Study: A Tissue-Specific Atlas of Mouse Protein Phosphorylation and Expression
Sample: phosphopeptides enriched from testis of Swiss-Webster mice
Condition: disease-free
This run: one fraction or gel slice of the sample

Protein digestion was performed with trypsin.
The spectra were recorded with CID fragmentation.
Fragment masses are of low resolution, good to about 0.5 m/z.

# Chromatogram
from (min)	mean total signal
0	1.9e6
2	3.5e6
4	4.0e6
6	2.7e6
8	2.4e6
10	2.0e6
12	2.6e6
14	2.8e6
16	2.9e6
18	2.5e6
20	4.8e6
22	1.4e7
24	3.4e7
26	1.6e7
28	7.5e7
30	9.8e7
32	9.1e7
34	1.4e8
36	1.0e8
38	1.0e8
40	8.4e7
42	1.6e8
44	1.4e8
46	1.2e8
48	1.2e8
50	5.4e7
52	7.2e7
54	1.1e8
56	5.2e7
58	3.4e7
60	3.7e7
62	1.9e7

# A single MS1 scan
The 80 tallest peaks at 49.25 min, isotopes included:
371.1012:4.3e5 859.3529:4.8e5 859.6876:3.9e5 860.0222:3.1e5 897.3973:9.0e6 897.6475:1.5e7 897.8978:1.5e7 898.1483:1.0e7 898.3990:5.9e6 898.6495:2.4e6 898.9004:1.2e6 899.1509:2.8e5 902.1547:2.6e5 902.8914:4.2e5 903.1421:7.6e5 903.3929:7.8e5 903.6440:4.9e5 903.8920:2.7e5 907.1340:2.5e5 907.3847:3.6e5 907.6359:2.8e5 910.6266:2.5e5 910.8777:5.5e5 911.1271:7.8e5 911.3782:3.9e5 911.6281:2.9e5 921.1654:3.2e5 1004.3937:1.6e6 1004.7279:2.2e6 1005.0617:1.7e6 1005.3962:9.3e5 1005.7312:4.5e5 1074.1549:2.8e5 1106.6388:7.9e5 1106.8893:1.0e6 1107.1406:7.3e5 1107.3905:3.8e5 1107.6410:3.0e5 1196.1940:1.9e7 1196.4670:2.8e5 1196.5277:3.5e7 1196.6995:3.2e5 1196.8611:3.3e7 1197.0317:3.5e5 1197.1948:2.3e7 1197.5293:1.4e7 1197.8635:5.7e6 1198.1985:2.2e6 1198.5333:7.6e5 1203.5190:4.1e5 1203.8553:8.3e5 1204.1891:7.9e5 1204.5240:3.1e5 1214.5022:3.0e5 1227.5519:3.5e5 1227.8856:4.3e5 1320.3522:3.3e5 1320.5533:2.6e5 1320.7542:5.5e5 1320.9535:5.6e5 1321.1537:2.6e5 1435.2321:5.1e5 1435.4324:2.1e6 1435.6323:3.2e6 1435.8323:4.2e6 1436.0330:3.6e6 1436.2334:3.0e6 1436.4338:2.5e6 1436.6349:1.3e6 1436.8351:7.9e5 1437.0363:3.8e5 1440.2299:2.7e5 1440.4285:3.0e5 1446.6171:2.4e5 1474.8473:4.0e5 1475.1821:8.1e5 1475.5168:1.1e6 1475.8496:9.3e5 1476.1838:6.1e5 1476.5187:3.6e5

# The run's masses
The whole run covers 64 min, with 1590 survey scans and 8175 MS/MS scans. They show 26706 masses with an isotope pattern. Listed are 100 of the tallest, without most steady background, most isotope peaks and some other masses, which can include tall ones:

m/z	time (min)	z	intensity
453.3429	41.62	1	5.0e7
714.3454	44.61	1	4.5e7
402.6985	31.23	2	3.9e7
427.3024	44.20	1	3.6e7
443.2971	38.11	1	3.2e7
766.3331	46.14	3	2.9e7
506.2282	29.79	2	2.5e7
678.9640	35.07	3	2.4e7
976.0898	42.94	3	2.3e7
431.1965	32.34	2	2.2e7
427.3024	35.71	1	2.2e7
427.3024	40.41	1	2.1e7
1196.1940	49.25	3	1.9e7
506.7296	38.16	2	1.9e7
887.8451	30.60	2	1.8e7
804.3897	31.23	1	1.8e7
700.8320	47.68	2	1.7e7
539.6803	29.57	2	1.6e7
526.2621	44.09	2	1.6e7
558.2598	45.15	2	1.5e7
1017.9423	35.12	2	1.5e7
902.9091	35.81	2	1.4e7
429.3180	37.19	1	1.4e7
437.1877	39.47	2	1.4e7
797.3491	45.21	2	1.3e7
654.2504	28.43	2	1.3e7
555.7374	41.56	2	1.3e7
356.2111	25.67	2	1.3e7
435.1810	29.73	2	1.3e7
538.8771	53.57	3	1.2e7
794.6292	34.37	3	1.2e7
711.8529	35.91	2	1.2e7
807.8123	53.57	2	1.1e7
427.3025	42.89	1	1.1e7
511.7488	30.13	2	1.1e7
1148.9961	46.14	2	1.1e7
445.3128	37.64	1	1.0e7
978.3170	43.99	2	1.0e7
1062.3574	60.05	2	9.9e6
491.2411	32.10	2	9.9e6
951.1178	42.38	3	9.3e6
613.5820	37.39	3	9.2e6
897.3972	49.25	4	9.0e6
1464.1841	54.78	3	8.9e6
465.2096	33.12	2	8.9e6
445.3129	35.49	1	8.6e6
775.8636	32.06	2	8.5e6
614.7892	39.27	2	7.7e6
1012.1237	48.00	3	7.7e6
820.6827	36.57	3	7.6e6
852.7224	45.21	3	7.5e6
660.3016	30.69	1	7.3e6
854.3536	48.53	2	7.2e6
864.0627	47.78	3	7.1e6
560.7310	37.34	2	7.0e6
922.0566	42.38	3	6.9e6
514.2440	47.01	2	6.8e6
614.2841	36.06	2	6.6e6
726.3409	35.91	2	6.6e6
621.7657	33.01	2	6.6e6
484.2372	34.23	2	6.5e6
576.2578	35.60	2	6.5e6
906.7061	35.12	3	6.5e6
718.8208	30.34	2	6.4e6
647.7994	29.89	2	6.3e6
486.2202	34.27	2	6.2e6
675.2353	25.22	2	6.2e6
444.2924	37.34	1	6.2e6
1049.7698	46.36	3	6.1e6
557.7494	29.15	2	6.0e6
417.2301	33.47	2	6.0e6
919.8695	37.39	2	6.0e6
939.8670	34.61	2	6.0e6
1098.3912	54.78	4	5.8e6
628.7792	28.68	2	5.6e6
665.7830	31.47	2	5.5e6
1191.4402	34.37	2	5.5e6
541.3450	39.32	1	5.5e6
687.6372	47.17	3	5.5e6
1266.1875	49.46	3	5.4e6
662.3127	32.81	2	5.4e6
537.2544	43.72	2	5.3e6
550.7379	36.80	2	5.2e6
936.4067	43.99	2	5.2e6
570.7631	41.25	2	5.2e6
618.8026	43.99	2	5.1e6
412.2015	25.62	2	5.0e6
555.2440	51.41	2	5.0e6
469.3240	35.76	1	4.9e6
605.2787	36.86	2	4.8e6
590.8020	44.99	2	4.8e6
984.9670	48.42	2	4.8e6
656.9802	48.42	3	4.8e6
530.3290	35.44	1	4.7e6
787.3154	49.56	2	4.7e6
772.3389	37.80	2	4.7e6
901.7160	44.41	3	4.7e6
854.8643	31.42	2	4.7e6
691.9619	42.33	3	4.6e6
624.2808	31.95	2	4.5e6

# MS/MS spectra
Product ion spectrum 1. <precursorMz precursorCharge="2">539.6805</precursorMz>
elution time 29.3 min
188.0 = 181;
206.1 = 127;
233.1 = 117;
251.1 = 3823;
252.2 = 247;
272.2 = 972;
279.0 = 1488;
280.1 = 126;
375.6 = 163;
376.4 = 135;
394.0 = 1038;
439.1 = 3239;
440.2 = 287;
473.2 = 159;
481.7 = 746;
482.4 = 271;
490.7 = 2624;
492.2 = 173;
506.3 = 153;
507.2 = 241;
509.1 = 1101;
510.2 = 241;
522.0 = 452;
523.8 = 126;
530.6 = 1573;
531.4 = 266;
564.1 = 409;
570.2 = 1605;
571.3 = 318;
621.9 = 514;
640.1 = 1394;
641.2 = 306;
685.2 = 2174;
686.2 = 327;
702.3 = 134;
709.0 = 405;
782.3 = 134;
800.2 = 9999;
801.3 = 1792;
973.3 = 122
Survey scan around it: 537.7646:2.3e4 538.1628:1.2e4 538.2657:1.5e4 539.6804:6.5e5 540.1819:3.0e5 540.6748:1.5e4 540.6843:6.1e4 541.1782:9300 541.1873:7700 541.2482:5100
Proposed sequence: DYDDMS(+79.97)PR
Probability: 99%
Source protein: Heterogeneous nuclear ribonucleoprotein K (Hnrnpk, P61979)
Peak annotations: y6 = 800.2 | a2 = 251.1 | y3 = 439.1 | prec-H3PO4²⁺ = 490.7 | y5 = 685.2 | y6+i = 801.3 | y4 = 570.2 | prec-H2O²⁺ = 530.6 | b2 = 279.0 | b5 = 640.1 | b4 = 509.1 | b3 = 394.0 | y2 = 272.2 | b6-H3PO4 = 709.0 | y5+i = 686.2 | y4+i = 571.3 | b5+i = 641.2 | y3+i = 440.2 | y7²⁺ = 482.4 | b4+i = 510.2

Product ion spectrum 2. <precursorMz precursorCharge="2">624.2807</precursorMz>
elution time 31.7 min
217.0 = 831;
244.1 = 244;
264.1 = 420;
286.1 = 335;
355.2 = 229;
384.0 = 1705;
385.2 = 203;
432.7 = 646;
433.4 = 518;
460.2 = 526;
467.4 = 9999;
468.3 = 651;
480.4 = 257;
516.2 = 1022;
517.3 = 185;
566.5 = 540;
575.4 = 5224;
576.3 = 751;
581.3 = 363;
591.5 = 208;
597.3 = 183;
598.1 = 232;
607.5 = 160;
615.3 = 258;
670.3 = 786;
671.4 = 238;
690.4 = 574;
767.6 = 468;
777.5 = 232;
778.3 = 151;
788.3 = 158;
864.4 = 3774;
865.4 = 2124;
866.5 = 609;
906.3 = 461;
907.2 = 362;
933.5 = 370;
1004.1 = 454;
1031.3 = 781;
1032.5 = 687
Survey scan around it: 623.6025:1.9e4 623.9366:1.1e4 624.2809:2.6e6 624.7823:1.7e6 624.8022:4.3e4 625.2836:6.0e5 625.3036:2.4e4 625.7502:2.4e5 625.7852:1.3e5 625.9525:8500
Proposed sequence: SES(+79.97)PPPLSEPK
Probability: 99%
Source protein: Bromodomain-containing protein 3 (Brd3, Q8K2F0)
Peak annotations: y9-H3PO4²⁺ = 467.4 | prec-H3PO4²⁺ = 575.4 | y8 = 864.4 | y8+i = 865.4 | b3 = 384.0 | y9²⁺ = 516.2 | b2 = 217.0 | y6 = 670.3 | y9 = 1031.3 | y8²⁺ = 432.7 | b7-H3PO4 = 690.4 | y4 = 460.2 | b9-H3PO4 = 906.3 | y9-H3PO4 = 933.5 | b3-H3PO4 = 286.1 | prec-H2O²⁺ = 615.3 | y2 = 244.1 | y6+i = 671.4 | b3+i = 385.2 | b7 = 788.3

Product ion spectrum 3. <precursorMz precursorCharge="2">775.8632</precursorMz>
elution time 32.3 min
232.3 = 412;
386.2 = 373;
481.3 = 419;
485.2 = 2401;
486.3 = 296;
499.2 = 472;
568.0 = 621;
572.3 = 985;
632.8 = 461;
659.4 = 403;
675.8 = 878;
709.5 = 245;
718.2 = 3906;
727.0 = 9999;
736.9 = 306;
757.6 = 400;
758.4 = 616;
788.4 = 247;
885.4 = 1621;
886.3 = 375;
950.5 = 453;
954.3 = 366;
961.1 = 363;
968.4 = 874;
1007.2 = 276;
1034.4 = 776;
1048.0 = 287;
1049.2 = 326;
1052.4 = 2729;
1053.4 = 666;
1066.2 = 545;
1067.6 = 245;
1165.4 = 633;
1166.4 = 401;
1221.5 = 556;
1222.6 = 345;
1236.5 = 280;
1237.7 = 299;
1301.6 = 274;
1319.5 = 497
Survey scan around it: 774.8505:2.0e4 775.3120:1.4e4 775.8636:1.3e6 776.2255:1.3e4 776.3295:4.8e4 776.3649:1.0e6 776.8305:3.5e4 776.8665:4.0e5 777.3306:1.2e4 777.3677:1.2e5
Proposed sequence: VTNAIS(+79.97)PESSPGVGR
Probability: 99%
Source protein: Pericentriolar material 1 protein (Pcm1, Q9R0L6)
Peak annotations: prec-H3PO4²⁺ = 727.0 | y10 = 1052.4 | y5 = 485.2 | y9 = 885.4 | y6 = 572.3 | y13²⁺ = 675.8 | b10-H3PO4 = 968.4 | y10-H2O = 1034.4 | y10+i = 1053.4 | y11 = 1165.4 | b13-H3PO4 = 1221.5 | b10 = 1066.2 | b13 = 1319.5 | b5 = 499.2 | b5-H2O = 481.3 | y2 = 232.3 | y7 = 659.4 | y11+i = 1166.4 | y9+i = 886.3 | b4 = 386.2 | y10-H3PO4 = 954.3 | b13-H3PO4+i = 1222.6 | y5+i = 486.3 | y12 = 1236.5 | b13-H2O = 1301.6 | y8 = 788.4 | y11-H3PO4 = 1067.6

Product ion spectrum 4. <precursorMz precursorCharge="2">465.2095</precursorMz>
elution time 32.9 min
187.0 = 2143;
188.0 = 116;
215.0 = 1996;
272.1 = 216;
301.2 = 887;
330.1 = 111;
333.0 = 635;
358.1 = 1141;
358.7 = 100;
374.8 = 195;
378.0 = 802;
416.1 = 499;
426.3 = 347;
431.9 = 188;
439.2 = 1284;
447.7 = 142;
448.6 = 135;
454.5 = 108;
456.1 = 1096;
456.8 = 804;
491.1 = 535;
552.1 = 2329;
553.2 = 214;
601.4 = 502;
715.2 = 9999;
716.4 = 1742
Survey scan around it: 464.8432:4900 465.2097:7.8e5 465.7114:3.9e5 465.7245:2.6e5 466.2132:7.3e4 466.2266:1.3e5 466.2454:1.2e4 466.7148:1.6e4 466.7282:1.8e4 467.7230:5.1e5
Proposed sequence: DVYLS(+79.97)PR
Probability: 99%
Source protein: RNA binding motif protein, X-linked-like-1 (Rbmxl1, Q91VM5) (or a close relative)
Peak annotations: y5 = 715.2 | y4 = 552.1 | a2 = 187.0 | b2 = 215.0 | y3 = 439.2 | y5²⁺ = 358.1 | prec-H2O²⁺ = 456.1 | b3 = 378.0 | b4 = 491.1 | y2 = 272.1 | y4+i = 553.2

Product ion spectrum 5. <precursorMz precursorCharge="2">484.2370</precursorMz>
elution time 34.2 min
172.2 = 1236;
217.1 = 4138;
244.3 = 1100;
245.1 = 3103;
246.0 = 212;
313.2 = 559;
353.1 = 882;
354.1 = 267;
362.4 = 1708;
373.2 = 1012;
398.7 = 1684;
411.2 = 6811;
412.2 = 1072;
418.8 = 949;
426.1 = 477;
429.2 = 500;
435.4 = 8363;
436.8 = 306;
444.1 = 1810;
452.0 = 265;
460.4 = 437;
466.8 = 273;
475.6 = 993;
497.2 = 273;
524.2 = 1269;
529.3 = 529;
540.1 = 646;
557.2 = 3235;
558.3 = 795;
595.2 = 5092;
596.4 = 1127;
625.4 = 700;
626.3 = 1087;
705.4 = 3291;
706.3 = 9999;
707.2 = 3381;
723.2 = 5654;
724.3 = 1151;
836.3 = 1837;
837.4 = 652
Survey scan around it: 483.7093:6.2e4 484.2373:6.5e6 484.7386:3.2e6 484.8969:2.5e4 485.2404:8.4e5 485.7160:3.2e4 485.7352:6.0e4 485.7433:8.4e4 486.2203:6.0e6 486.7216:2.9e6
Proposed sequence: MLQAIS(+79.97)PK
Probability: 70%
Other contenders: MLQALS(+79.97)PK, probability 25%
Mass alone cannot separate the I and L versions.
Source protein: Choline-phosphate cytidylyltransferase A (Pcyt1a, P49586) (or a close relative)
Peak annotations (first sequence): b6-H2O or y6-NH3 = 706.3 | prec-H3PO4²⁺ = 435.4 | y3 = 411.2 | y6 = 723.2 | y5 = 595.2 | a2 = 217.1 | b5 = 557.2 | b2 = 245.1 | y7 = 836.3 | b4 = 444.1 | y6²⁺ = 362.4 | y4 = 524.2 | y5+i = 596.4 | y2 = 244.3 | b6-H3PO4 = 626.3 | y3+i = 412.2 | b3 = 373.2 | y7²⁺ = 418.8 | y6-H2O²⁺ = 353.1 | b5+i = 558.3 | y6-H3PO4 = 625.4 | y7+i = 837.4 | b5-NH3 = 540.1 | a5 = 529.3 | y5-H3PO4 = 497.2

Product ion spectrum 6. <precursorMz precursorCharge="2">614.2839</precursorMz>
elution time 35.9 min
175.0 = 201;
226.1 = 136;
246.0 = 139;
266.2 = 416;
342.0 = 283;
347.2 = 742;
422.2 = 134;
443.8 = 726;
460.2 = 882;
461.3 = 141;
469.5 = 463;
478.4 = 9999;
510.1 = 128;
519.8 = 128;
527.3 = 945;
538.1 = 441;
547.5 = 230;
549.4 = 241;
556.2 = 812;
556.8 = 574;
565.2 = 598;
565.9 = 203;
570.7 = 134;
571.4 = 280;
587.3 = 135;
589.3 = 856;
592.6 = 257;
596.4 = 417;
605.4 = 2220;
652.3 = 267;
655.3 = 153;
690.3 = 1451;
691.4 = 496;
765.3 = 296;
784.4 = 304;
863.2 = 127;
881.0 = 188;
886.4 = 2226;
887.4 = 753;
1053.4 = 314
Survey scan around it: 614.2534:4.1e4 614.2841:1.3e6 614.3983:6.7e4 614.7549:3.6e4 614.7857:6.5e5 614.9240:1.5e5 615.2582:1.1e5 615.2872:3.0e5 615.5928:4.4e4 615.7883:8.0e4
Proposed sequence: SSS(+79.97)PVTELTAR
Probability: 98%
Source protein: Serine/arginine repetitive matrix protein 2 (Srrm2, Q8BTI8)
Peak annotations: y9-H3PO4²⁺ = 478.4 | y8 = 886.4 | prec-H2O²⁺ = 605.4 | y6 = 690.3 | y9²⁺ = 527.3 | y4 = 460.2 | y5 = 589.3 | y8+i = 887.4 | y3 = 347.2 | y8²⁺ = 443.8 | y6+i = 691.4 | b5 = 538.1 | b3 = 342.0 | y4+i = 461.3 | y2 = 246.0

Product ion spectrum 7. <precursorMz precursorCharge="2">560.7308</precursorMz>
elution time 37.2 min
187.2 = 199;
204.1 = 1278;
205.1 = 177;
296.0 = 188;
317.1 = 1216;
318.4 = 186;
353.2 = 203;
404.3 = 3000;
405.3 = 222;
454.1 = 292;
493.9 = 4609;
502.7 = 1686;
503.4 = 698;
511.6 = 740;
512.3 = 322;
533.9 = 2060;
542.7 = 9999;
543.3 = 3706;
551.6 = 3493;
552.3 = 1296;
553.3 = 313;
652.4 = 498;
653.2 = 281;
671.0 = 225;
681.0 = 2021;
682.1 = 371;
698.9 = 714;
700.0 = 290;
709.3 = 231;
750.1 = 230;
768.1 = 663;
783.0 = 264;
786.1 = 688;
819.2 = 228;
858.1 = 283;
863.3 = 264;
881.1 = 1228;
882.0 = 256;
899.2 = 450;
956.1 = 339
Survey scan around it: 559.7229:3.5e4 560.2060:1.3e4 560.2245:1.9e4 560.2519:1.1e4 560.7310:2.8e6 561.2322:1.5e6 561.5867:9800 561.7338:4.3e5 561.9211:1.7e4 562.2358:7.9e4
Proposed sequence: EDS(+79.97)GTFSLGK
Probability: 99%
Source protein: Interferon-inducible double-stranded RNA-dependent protein kinase activator A (Prkra, Q9WTX2)
Peak annotations: prec-H2O²⁺ = 551.6 | y4 = 404.3 | y2 = 204.1 | y3 = 317.1 | y6 = 652.4 | y6+i = 653.2 | y7 = 709.3 | b8-H3PO4 = 819.2 | y4+i = 405.3 | y2-NH3 = 187.2

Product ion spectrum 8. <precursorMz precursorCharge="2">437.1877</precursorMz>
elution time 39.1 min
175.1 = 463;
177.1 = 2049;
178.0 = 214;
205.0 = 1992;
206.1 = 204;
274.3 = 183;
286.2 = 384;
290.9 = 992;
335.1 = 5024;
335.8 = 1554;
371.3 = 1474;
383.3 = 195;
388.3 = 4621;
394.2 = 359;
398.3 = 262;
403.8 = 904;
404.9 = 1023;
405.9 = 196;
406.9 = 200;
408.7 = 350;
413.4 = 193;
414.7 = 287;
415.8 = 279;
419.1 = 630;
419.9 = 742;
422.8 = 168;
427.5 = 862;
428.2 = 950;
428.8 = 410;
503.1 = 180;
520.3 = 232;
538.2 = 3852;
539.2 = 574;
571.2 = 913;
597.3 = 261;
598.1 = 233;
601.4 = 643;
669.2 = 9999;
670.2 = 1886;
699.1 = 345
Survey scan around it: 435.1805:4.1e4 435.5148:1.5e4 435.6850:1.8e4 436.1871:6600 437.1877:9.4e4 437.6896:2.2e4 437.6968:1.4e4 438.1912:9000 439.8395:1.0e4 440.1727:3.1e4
Proposed sequence: GFMS(+79.97)PVR
Probability: 99%
Source protein: Testicular spindle-associated protein SHCBP1L (Shcbp1l, Q3TTP0)
Peak annotations: y5 = 669.2 | y5²⁺ = 335.1 | prec-H3PO4²⁺ = 388.3 | y4 = 538.2 | a2 = 177.1 | b2 = 205.0 | y5+i = 670.2 | y3 = 371.3 | b4-H3PO4 = 404.9 | prec-H2O²⁺ = 428.2 | y5-H3PO4 = 571.2 | b6-H3PO4 = 601.4 | y4+i = 539.2 | y1 = 175.1 | y5-H3PO4²⁺ = 286.2 | y6²⁺ = 408.7 | b6 = 699.1 | y4-H2O = 520.3 | b4-H3PO4+i = 405.9 | b4 = 503.1

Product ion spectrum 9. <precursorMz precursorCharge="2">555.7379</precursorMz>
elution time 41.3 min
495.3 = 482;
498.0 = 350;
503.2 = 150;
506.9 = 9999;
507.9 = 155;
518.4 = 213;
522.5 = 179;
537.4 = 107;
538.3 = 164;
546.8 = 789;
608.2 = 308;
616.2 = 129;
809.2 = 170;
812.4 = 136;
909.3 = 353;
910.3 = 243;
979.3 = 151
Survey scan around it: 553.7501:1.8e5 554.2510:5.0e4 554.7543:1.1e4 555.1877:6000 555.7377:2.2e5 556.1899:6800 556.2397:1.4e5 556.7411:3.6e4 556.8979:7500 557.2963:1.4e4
Proposed sequence: MS(+79.97)GFIYQGK
Probability: 99%
Source protein: Rho guanine nucleotide exchange factor 7 (Arhgef7, Q9ES28)
Peak annotations: prec-H3PO4²⁺ = 506.9 | prec-H2O²⁺ = 546.8 | y4 = 495.3 | y5 = 608.2 | b5-H3PO4 = 518.4 | b7-H3PO4 = 809.2 | b5 = 616.2

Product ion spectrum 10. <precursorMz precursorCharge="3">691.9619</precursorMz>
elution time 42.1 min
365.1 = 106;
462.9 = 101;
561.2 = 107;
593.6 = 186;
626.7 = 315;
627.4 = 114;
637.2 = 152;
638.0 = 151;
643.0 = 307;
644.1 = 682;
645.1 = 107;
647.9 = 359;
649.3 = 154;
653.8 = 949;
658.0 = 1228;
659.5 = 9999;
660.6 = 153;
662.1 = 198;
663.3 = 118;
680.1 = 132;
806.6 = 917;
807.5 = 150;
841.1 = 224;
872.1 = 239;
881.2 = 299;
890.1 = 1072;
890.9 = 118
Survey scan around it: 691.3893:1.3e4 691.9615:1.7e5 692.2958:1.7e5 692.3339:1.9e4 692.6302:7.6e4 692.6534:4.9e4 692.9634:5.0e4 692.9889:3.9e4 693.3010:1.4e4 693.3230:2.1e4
Proposed sequence: S(+79.97)QS(+79.97)PSISHC(+57.02)QVEQLVSK
Probability: 85%
Source protein: HORMA domain-containing protein 1 (Hormad1, Q9D5T7)
Peak annotations: prec-H3PO4³⁺ = 659.5 | y11²⁺ = 658.0 | y15²⁺ = 890.1 | y14²⁺ = 806.6 | b15-H3PO4²⁺ = 872.1 | y15-H3PO4²⁺ = 841.1

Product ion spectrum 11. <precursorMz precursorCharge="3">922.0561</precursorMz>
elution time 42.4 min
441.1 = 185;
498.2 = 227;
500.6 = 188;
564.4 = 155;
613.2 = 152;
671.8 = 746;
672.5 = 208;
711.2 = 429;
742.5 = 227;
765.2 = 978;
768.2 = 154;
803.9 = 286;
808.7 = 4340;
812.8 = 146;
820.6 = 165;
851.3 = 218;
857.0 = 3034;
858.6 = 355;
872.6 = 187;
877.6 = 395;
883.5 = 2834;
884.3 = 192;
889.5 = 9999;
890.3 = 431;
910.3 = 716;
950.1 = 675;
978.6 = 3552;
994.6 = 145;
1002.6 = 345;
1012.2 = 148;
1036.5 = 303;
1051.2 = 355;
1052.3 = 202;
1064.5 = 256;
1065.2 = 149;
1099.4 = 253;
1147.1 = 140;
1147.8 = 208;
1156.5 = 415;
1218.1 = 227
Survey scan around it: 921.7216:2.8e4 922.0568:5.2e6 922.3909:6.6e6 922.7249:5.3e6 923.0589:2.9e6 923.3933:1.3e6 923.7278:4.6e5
Proposed sequence: MGS(+79.97)GGS(+79.97)GDGPSVSWSQQTRPAAAVTGR
Probability: 90%
Source protein: Centrosomal protein CCDC61 (Ccdc61, Q3UJV1)
Peak annotations: prec-H3PO4³⁺ = 889.5 | y15²⁺ = 808.7 | y19²⁺ = 978.6 | b17²⁺ = 883.5 | y14²⁺ = 765.2 | y13²⁺ = 671.8 | y18²⁺ = 950.1 | b8-H3PO4 = 711.2 | y24³⁺ = 803.9 | y21²⁺ = 1064.5 | y22-H3PO4²⁺ = 1099.4 | y8 = 742.5 | b25-H3PO4²⁺ = 1218.1 | b9-H3PO4 = 768.2

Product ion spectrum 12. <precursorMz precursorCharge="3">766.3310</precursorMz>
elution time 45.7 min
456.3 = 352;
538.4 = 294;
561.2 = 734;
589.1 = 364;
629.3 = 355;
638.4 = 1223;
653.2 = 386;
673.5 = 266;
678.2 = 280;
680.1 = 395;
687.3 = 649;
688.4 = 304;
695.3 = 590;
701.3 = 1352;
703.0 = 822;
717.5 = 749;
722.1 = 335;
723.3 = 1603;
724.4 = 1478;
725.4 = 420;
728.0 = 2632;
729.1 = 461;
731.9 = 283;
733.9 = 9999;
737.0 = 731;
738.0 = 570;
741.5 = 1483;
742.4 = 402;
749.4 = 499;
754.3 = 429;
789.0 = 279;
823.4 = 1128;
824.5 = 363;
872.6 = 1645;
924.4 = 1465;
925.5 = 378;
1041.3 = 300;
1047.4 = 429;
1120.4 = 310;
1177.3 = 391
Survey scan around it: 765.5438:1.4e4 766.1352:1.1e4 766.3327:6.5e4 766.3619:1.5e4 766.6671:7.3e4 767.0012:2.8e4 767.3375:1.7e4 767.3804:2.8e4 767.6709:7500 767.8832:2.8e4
Proposed sequence: TDGS(+79.97)IS(+79.97)GDRQPVTVADYISR
Probability: 50%
Other contenders: T(+79.97)DGSIS(+79.97)GDRQPVTVADYISR, probability 45%
These differ only in where the modification sits.
Source protein: RNA-binding protein FXR2 (Fxr2, Q9WVR4)
Peak annotations (first sequence): prec-H3PO4³⁺ = 733.9 | y15²⁺ = 872.6 | y8 = 924.4 | b12-H3PO4²⁺ = 638.4 | y7 = 823.4 | y12²⁺ = 703.0 | b12²⁺ = 687.3 | b7-H3PO4 = 680.1 | b10 = 1177.3 | y5 = 653.2 | y8+i = 925.5 | y7+i = 824.5 | b5-H3PO4 = 456.3 | y10 = 1120.4 | y4 = 538.4 | y14²⁺ = 789.0

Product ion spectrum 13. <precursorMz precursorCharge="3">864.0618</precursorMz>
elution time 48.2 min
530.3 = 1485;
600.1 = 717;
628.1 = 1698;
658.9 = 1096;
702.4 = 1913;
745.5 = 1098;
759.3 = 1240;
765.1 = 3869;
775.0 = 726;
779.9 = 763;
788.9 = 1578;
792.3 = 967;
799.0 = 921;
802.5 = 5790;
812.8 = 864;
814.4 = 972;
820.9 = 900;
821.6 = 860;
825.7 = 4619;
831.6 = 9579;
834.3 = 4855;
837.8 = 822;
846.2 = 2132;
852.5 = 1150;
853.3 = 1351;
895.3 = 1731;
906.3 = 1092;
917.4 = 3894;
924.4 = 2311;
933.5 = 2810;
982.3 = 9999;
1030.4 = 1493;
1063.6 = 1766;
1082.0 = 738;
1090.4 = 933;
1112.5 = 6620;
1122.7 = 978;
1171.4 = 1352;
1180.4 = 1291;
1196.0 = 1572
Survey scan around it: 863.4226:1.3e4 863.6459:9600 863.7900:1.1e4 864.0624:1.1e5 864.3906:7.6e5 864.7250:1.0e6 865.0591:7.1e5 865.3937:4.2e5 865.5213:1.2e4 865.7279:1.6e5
Proposed sequence: SLS(+79.97)PYPKAPS(+79.97)PEFLNGNNSVVGR
Probability: 90%
Other contenders: S(+79.97)LSPYPKAPS(+79.97)PEFLNGNNSVVGR, probability 10%
These differ only in where the modification sits.
Source protein: Synaptonemal complex protein 2 (Sycp2, Q9CUU3)
Peak annotations (first sequence): y18²⁺ = 982.3 | prec-H3PO4³⁺ = 831.6 | y20²⁺ = 1112.5 | y8 = 802.5 | y15²⁺ = 834.3 | y17²⁺ = 933.5 | b8 = 924.4 | b15-H3PO4²⁺ = 846.2 | y19²⁺ = 1063.6 | b15²⁺ = 895.3 | b5 = 628.1 | b14-H3PO4²⁺ = 788.9 | y21²⁺ = 1196.0 | b5-H3PO4 = 530.3 | b7 = 853.3 | b21²⁺ = 1180.4 | y7 = 745.5 | b12-H3PO4²⁺ = 658.9 | b8-H2O = 906.3 | b10-H3PO4 = 1090.4 | b14²⁺ = 837.8 | a5 = 600.1

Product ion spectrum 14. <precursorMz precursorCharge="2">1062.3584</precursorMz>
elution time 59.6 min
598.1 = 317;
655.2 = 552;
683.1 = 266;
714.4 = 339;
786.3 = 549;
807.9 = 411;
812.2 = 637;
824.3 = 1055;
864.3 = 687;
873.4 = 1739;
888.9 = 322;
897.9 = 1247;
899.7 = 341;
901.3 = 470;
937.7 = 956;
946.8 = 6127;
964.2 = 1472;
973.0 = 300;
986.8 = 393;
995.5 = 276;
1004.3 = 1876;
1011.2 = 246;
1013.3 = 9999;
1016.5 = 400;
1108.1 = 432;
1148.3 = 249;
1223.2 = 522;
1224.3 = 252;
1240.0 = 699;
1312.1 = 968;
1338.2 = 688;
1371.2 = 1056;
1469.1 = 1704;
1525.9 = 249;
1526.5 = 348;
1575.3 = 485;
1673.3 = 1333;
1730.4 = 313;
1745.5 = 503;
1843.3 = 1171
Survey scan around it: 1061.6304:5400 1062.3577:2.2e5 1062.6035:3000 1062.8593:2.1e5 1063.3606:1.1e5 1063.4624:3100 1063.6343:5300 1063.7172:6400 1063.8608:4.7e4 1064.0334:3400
Proposed sequence: KEES(+79.97)EES(+79.97)EDDMGFGLFD
Probability: 99%
Source protein: Large ribosomal subunit protein P1 (Rplp1, P47955)
Peak annotations: prec-H3PO4²⁺ = 1013.3 | b16-H3PO4²⁺ = 946.8 | b15-H3PO4²⁺ = 873.4 | b11 = 1469.1 | b13 = 1673.3 | b15 = 1843.3 | b11-H3PO4 = 1371.2 | y11 = 1312.1 | b10-H3PO4 = 1240.0 | b10 = 1338.2 | b6 = 812.2 | y6 = 655.2 | y7 = 786.3 | b9 = 1223.2 | b15-H3PO4 = 1745.5 | b13-H3PO4 = 1575.3 | y8 = 901.3 | b8 = 1108.1 | b12 = 1526.5 | b6-H3PO4 = 714.4 | y5 = 598.1 | b14 = 1730.4 | b5 = 683.1 | b9+i = 1224.3

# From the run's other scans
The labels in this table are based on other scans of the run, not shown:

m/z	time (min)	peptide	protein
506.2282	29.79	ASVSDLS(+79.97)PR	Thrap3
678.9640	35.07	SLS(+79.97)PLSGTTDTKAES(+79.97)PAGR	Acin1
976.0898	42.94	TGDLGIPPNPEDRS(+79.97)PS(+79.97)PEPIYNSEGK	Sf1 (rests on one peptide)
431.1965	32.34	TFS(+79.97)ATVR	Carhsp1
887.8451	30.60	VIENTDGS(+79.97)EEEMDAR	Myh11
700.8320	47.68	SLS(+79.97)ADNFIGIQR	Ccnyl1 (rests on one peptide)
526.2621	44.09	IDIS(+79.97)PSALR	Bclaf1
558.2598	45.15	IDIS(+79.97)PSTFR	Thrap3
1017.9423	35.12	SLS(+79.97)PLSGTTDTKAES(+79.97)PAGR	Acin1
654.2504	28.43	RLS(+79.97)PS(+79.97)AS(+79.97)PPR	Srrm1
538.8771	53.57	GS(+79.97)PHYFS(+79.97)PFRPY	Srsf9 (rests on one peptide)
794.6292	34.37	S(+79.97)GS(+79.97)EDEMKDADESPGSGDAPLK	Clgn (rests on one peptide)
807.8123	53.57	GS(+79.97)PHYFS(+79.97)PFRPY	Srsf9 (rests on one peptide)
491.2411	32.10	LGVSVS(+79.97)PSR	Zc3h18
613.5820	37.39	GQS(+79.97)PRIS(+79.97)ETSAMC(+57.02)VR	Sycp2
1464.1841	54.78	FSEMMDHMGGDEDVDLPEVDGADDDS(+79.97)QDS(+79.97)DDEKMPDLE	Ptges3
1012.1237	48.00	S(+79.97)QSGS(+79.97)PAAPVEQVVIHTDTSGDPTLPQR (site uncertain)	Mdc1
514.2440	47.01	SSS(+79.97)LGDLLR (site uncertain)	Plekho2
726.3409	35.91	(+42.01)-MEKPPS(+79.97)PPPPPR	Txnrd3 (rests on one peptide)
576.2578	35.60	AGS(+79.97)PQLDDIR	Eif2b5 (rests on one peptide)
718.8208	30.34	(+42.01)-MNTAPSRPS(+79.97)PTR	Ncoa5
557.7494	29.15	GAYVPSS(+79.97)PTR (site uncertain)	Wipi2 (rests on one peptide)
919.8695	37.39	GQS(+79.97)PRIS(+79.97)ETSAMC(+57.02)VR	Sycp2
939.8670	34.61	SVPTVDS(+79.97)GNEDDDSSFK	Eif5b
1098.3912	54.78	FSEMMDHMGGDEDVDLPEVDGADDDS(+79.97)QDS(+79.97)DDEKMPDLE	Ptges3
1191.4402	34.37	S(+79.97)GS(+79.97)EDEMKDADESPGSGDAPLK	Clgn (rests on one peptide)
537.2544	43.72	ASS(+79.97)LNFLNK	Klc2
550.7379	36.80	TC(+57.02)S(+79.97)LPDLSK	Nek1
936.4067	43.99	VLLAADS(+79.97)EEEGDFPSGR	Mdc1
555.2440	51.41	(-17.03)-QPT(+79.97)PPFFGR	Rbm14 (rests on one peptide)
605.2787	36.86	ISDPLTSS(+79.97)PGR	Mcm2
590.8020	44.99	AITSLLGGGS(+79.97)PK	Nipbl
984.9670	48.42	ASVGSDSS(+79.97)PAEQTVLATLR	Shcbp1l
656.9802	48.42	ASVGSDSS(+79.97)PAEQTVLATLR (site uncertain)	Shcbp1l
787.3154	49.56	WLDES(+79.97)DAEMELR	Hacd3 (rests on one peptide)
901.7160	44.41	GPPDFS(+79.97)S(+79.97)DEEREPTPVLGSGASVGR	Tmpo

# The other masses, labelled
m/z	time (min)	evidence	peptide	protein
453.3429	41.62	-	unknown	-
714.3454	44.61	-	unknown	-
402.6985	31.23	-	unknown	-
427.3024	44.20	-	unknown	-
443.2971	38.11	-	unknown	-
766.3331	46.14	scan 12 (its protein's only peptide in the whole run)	TDGS(+79.97)IS(+79.97)GDRQPVTVADYISR (site uncertain)	Fxr2 (rests on one peptide)
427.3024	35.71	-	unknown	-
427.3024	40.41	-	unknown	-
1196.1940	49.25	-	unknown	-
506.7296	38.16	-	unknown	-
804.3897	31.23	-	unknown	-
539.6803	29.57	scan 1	DYDDMS(+79.97)PR	Hnrnpk
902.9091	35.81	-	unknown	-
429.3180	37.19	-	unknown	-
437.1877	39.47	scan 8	GFMS(+79.97)PVR	Shcbp1l
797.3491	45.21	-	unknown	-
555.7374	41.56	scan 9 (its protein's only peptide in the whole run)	MS(+79.97)GFIYQGK	Arhgef7 (rests on one peptide)
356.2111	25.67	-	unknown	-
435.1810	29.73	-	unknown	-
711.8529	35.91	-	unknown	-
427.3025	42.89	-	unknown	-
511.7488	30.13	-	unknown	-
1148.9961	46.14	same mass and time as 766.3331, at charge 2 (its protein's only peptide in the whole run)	TDGS(+79.97)IS(+79.97)GDRQPVTVADYISR (site uncertain)	Fxr2 (rests on one peptide)
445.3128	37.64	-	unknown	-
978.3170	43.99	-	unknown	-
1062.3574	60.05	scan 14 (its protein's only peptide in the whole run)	KEES(+79.97)EES(+79.97)EDDMGFGLFD	Rplp1 (rests on one peptide)
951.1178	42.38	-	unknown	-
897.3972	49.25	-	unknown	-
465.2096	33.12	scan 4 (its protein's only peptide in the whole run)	DVYLS(+79.97)PR	Rbmxl1 (or a close relative) (rests on one peptide)
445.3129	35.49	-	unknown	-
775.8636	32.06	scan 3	VTNAIS(+79.97)PESSPGVGR	Pcm1
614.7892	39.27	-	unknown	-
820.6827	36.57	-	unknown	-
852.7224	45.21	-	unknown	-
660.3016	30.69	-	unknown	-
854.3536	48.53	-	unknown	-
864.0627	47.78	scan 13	SLS(+79.97)PYPKAPS(+79.97)PEFLNGNNSVVGR (site uncertain)	Sycp2
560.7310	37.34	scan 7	EDS(+79.97)GTFSLGK	Prkra
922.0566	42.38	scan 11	MGS(+79.97)GGS(+79.97)GDGPSVSWSQQTRPAAAVTGR	Ccdc61
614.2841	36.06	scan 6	SSS(+79.97)PVTELTAR	Srrm2
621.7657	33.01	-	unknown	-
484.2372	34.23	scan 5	MLQAIS(+79.97)PK (I or L uncertain)	Pcyt1a (or a close relative)
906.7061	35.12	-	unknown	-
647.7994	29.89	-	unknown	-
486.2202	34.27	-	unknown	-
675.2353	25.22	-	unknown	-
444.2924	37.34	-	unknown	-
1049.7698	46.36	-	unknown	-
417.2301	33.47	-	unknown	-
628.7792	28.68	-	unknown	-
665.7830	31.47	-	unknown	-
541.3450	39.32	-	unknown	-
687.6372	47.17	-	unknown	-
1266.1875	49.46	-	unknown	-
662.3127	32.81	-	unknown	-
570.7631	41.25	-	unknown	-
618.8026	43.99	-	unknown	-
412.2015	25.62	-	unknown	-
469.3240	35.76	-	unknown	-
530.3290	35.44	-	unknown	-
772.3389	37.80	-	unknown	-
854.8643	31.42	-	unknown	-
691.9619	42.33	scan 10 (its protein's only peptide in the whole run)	S(+79.97)QS(+79.97)PSISHC(+57.02)QVEQLVSK	Hormad1 (rests on one peptide)
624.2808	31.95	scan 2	SES(+79.97)PPPLSEPK	Brd3

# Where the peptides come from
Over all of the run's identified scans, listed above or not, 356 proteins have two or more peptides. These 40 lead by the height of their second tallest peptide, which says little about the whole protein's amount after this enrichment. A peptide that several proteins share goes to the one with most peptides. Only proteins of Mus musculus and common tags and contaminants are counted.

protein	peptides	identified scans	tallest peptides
Thyroid hormone receptor-associated protein 3 (Thrap3, Q569Z6)	4	6	2.5e7 1.5e7 1.5e6
Synaptonemal complex protein 2 (Sycp2, Q9CUU3)	15	44	9.2e6 7.1e6 4.4e6
Serine/arginine repetitive matrix protein 2 (Srrm2, Q8BTI8)	29	64	1.9e7 6.6e6 3.2e6
Mediator of DNA damage checkpoint protein 1 (Mdc1, Q5PSV9)	6	11	7.7e6 5.2e6 1.7e5
Testicular spindle-associated protein SHCBP1L (Shcbp1l, Q3TTP0)	3	7	1.4e7 4.8e6 1.1e5
Albumin (Alb, P07724)	5	6	3.6e6 3.5e6 7.8e4
Apoptotic chromatin condensation inducer in the nucleus (Acin1, Q9JIX8)	7	13	2.4e7 2.8e6 6.4e5
Serine/arginine repetitive matrix protein 1 (Srrm1, Q52KI8)	7	35	1.3e7 2.6e6 1.7e6
Prostaglandin E synthase 3 (Ptges3, Q9R0Q7)	9	46	8.9e6 2.5e6 7.3e5
Calmodulin-regulated spectrin-associated protein 1 (Camsap1, A2AHC3)	3	5	3.2e6 2.5e6 3.4e5
Bcl-2-associated transcription factor 1 (Bclaf1, Q8K019)	5	10	1.6e7 2.3e6 5.2e5
Lamina-associated polypeptide 2, isoforms alpha/zeta (Tmpo, Q61033)	6	14	4.7e6 1.9e6 4.5e5
Microtubule-associated protein 4 (Map4, P27546)	7	17	4.3e6 1.6e6 1.0e6
Isoform 2 of Mitochondrial fission factor (Mff, Q6PCP5-2)	2	4	1.7e6 1.6e6
Dedicator of cytokinesis protein 7 (Dock7, Q8R1A4)	5	6	1.4e6 1.4e6 4.6e5
Sister chromatid cohesion protein PDS5 homolog B (Pds5b, Q4VA53)	4	6	1.5e6 1.3e6 1.6e5
Serine/threonine-protein kinase Nek1 (Nek1, P51954)	3	4	5.2e6 1.3e6 0
Centrosomal protein CCDC61 (Ccdc61, Q3UJV1)	4	7	6.9e6 1.2e6 1.4e5
Pericentriolar material 1 protein (Pcm1, Q9R0L6)	9	17	8.5e6 1.1e6 9.4e5
Mitochondrial import receptor subunit TOM34 (Tomm34, Q9CYG7)	4	4	3.0e6 1.1e6 3.1e5
Heterogeneous nuclear ribonucleoproteins A2/B1 (Hnrnpa2b1, O88569)	3	4	2.7e6 1.1e6 7.7e5
Protein SON (Son, Q9QX47)	3	3	1.2e6 1.1e6 1.5e5
Eukaryotic translation initiation factor 5B (Eif5b, Q05D44)	2	4	6.0e6 9.4e5
Tyrosine-protein kinase BAZ1B (Baz1b, Q9Z277)	2	4	1.0e6 9.3e5
Ott protein (Ott, Q62012)	3	4	1.2e6 8.6e5 3.1e5
Calcium-regulated heat stable protein 1 (Carhsp1, Q9CR86)	2	4	2.2e7 8.6e5
Tensin-1 (Tns1, E9Q0S6)	6	11	1.1e6 8.5e5 4.3e5
Mediator of RNA polymerase II transcription subunit 1 (Med1, Q925J9)	3	6	2.5e6 7.7e5 0
La-related protein 1 (Larp1, Q6ZQ58)	3	13	2.1e6 7.6e5 3.2e5
E3 ubiquitin-protein ligase HUWE1 (Huwe1, Q7TMY8)	5	6	3.0e6 7.2e5 2.4e5
Acrosomal protein KIAA1210 (Kiaa1210, E9Q0C6)	8	11	1.7e6 6.7e5 2.9e5
Serine/threonine-protein kinase MARK2 (Mark2, Q05512)	3	5	9.3e5 6.5e5 2.9e5
Serine/threonine-protein kinase PAK 2 (Pak2, Q8CIN4)	4	7	6.5e5 6.4e5 6.4e5
Telomeric repeat-binding factor 2-interacting protein 1 (Terf2ip, Q91VL8)	2	3	8.3e5 6.4e5
Stathmin (Stmn1, P54227)	2	4	1.2e6 6.2e5
Zinc finger protein 609 (Znf609, Q8BZ47)	4	5	7.1e5 6.0e5 0
Bcl2-associated agonist of cell death (Bad, Q61337)	2	4	7.4e5 6.0e5
Ral GTPase-activating protein subunit alpha-2 (Ralgapa2, A3KGS3)	2	2	5.9e5 5.8e5
Ras-specific guanine nucleotide-releasing factor RalGPS2 (Ralgps2, Q9ERD6)	3	6	2.6e6 5.4e5 0
Lipolysis-stimulated lipoprotein receptor (Lsr, Q99KG5)	3	4	9.5e5 5.4e5 0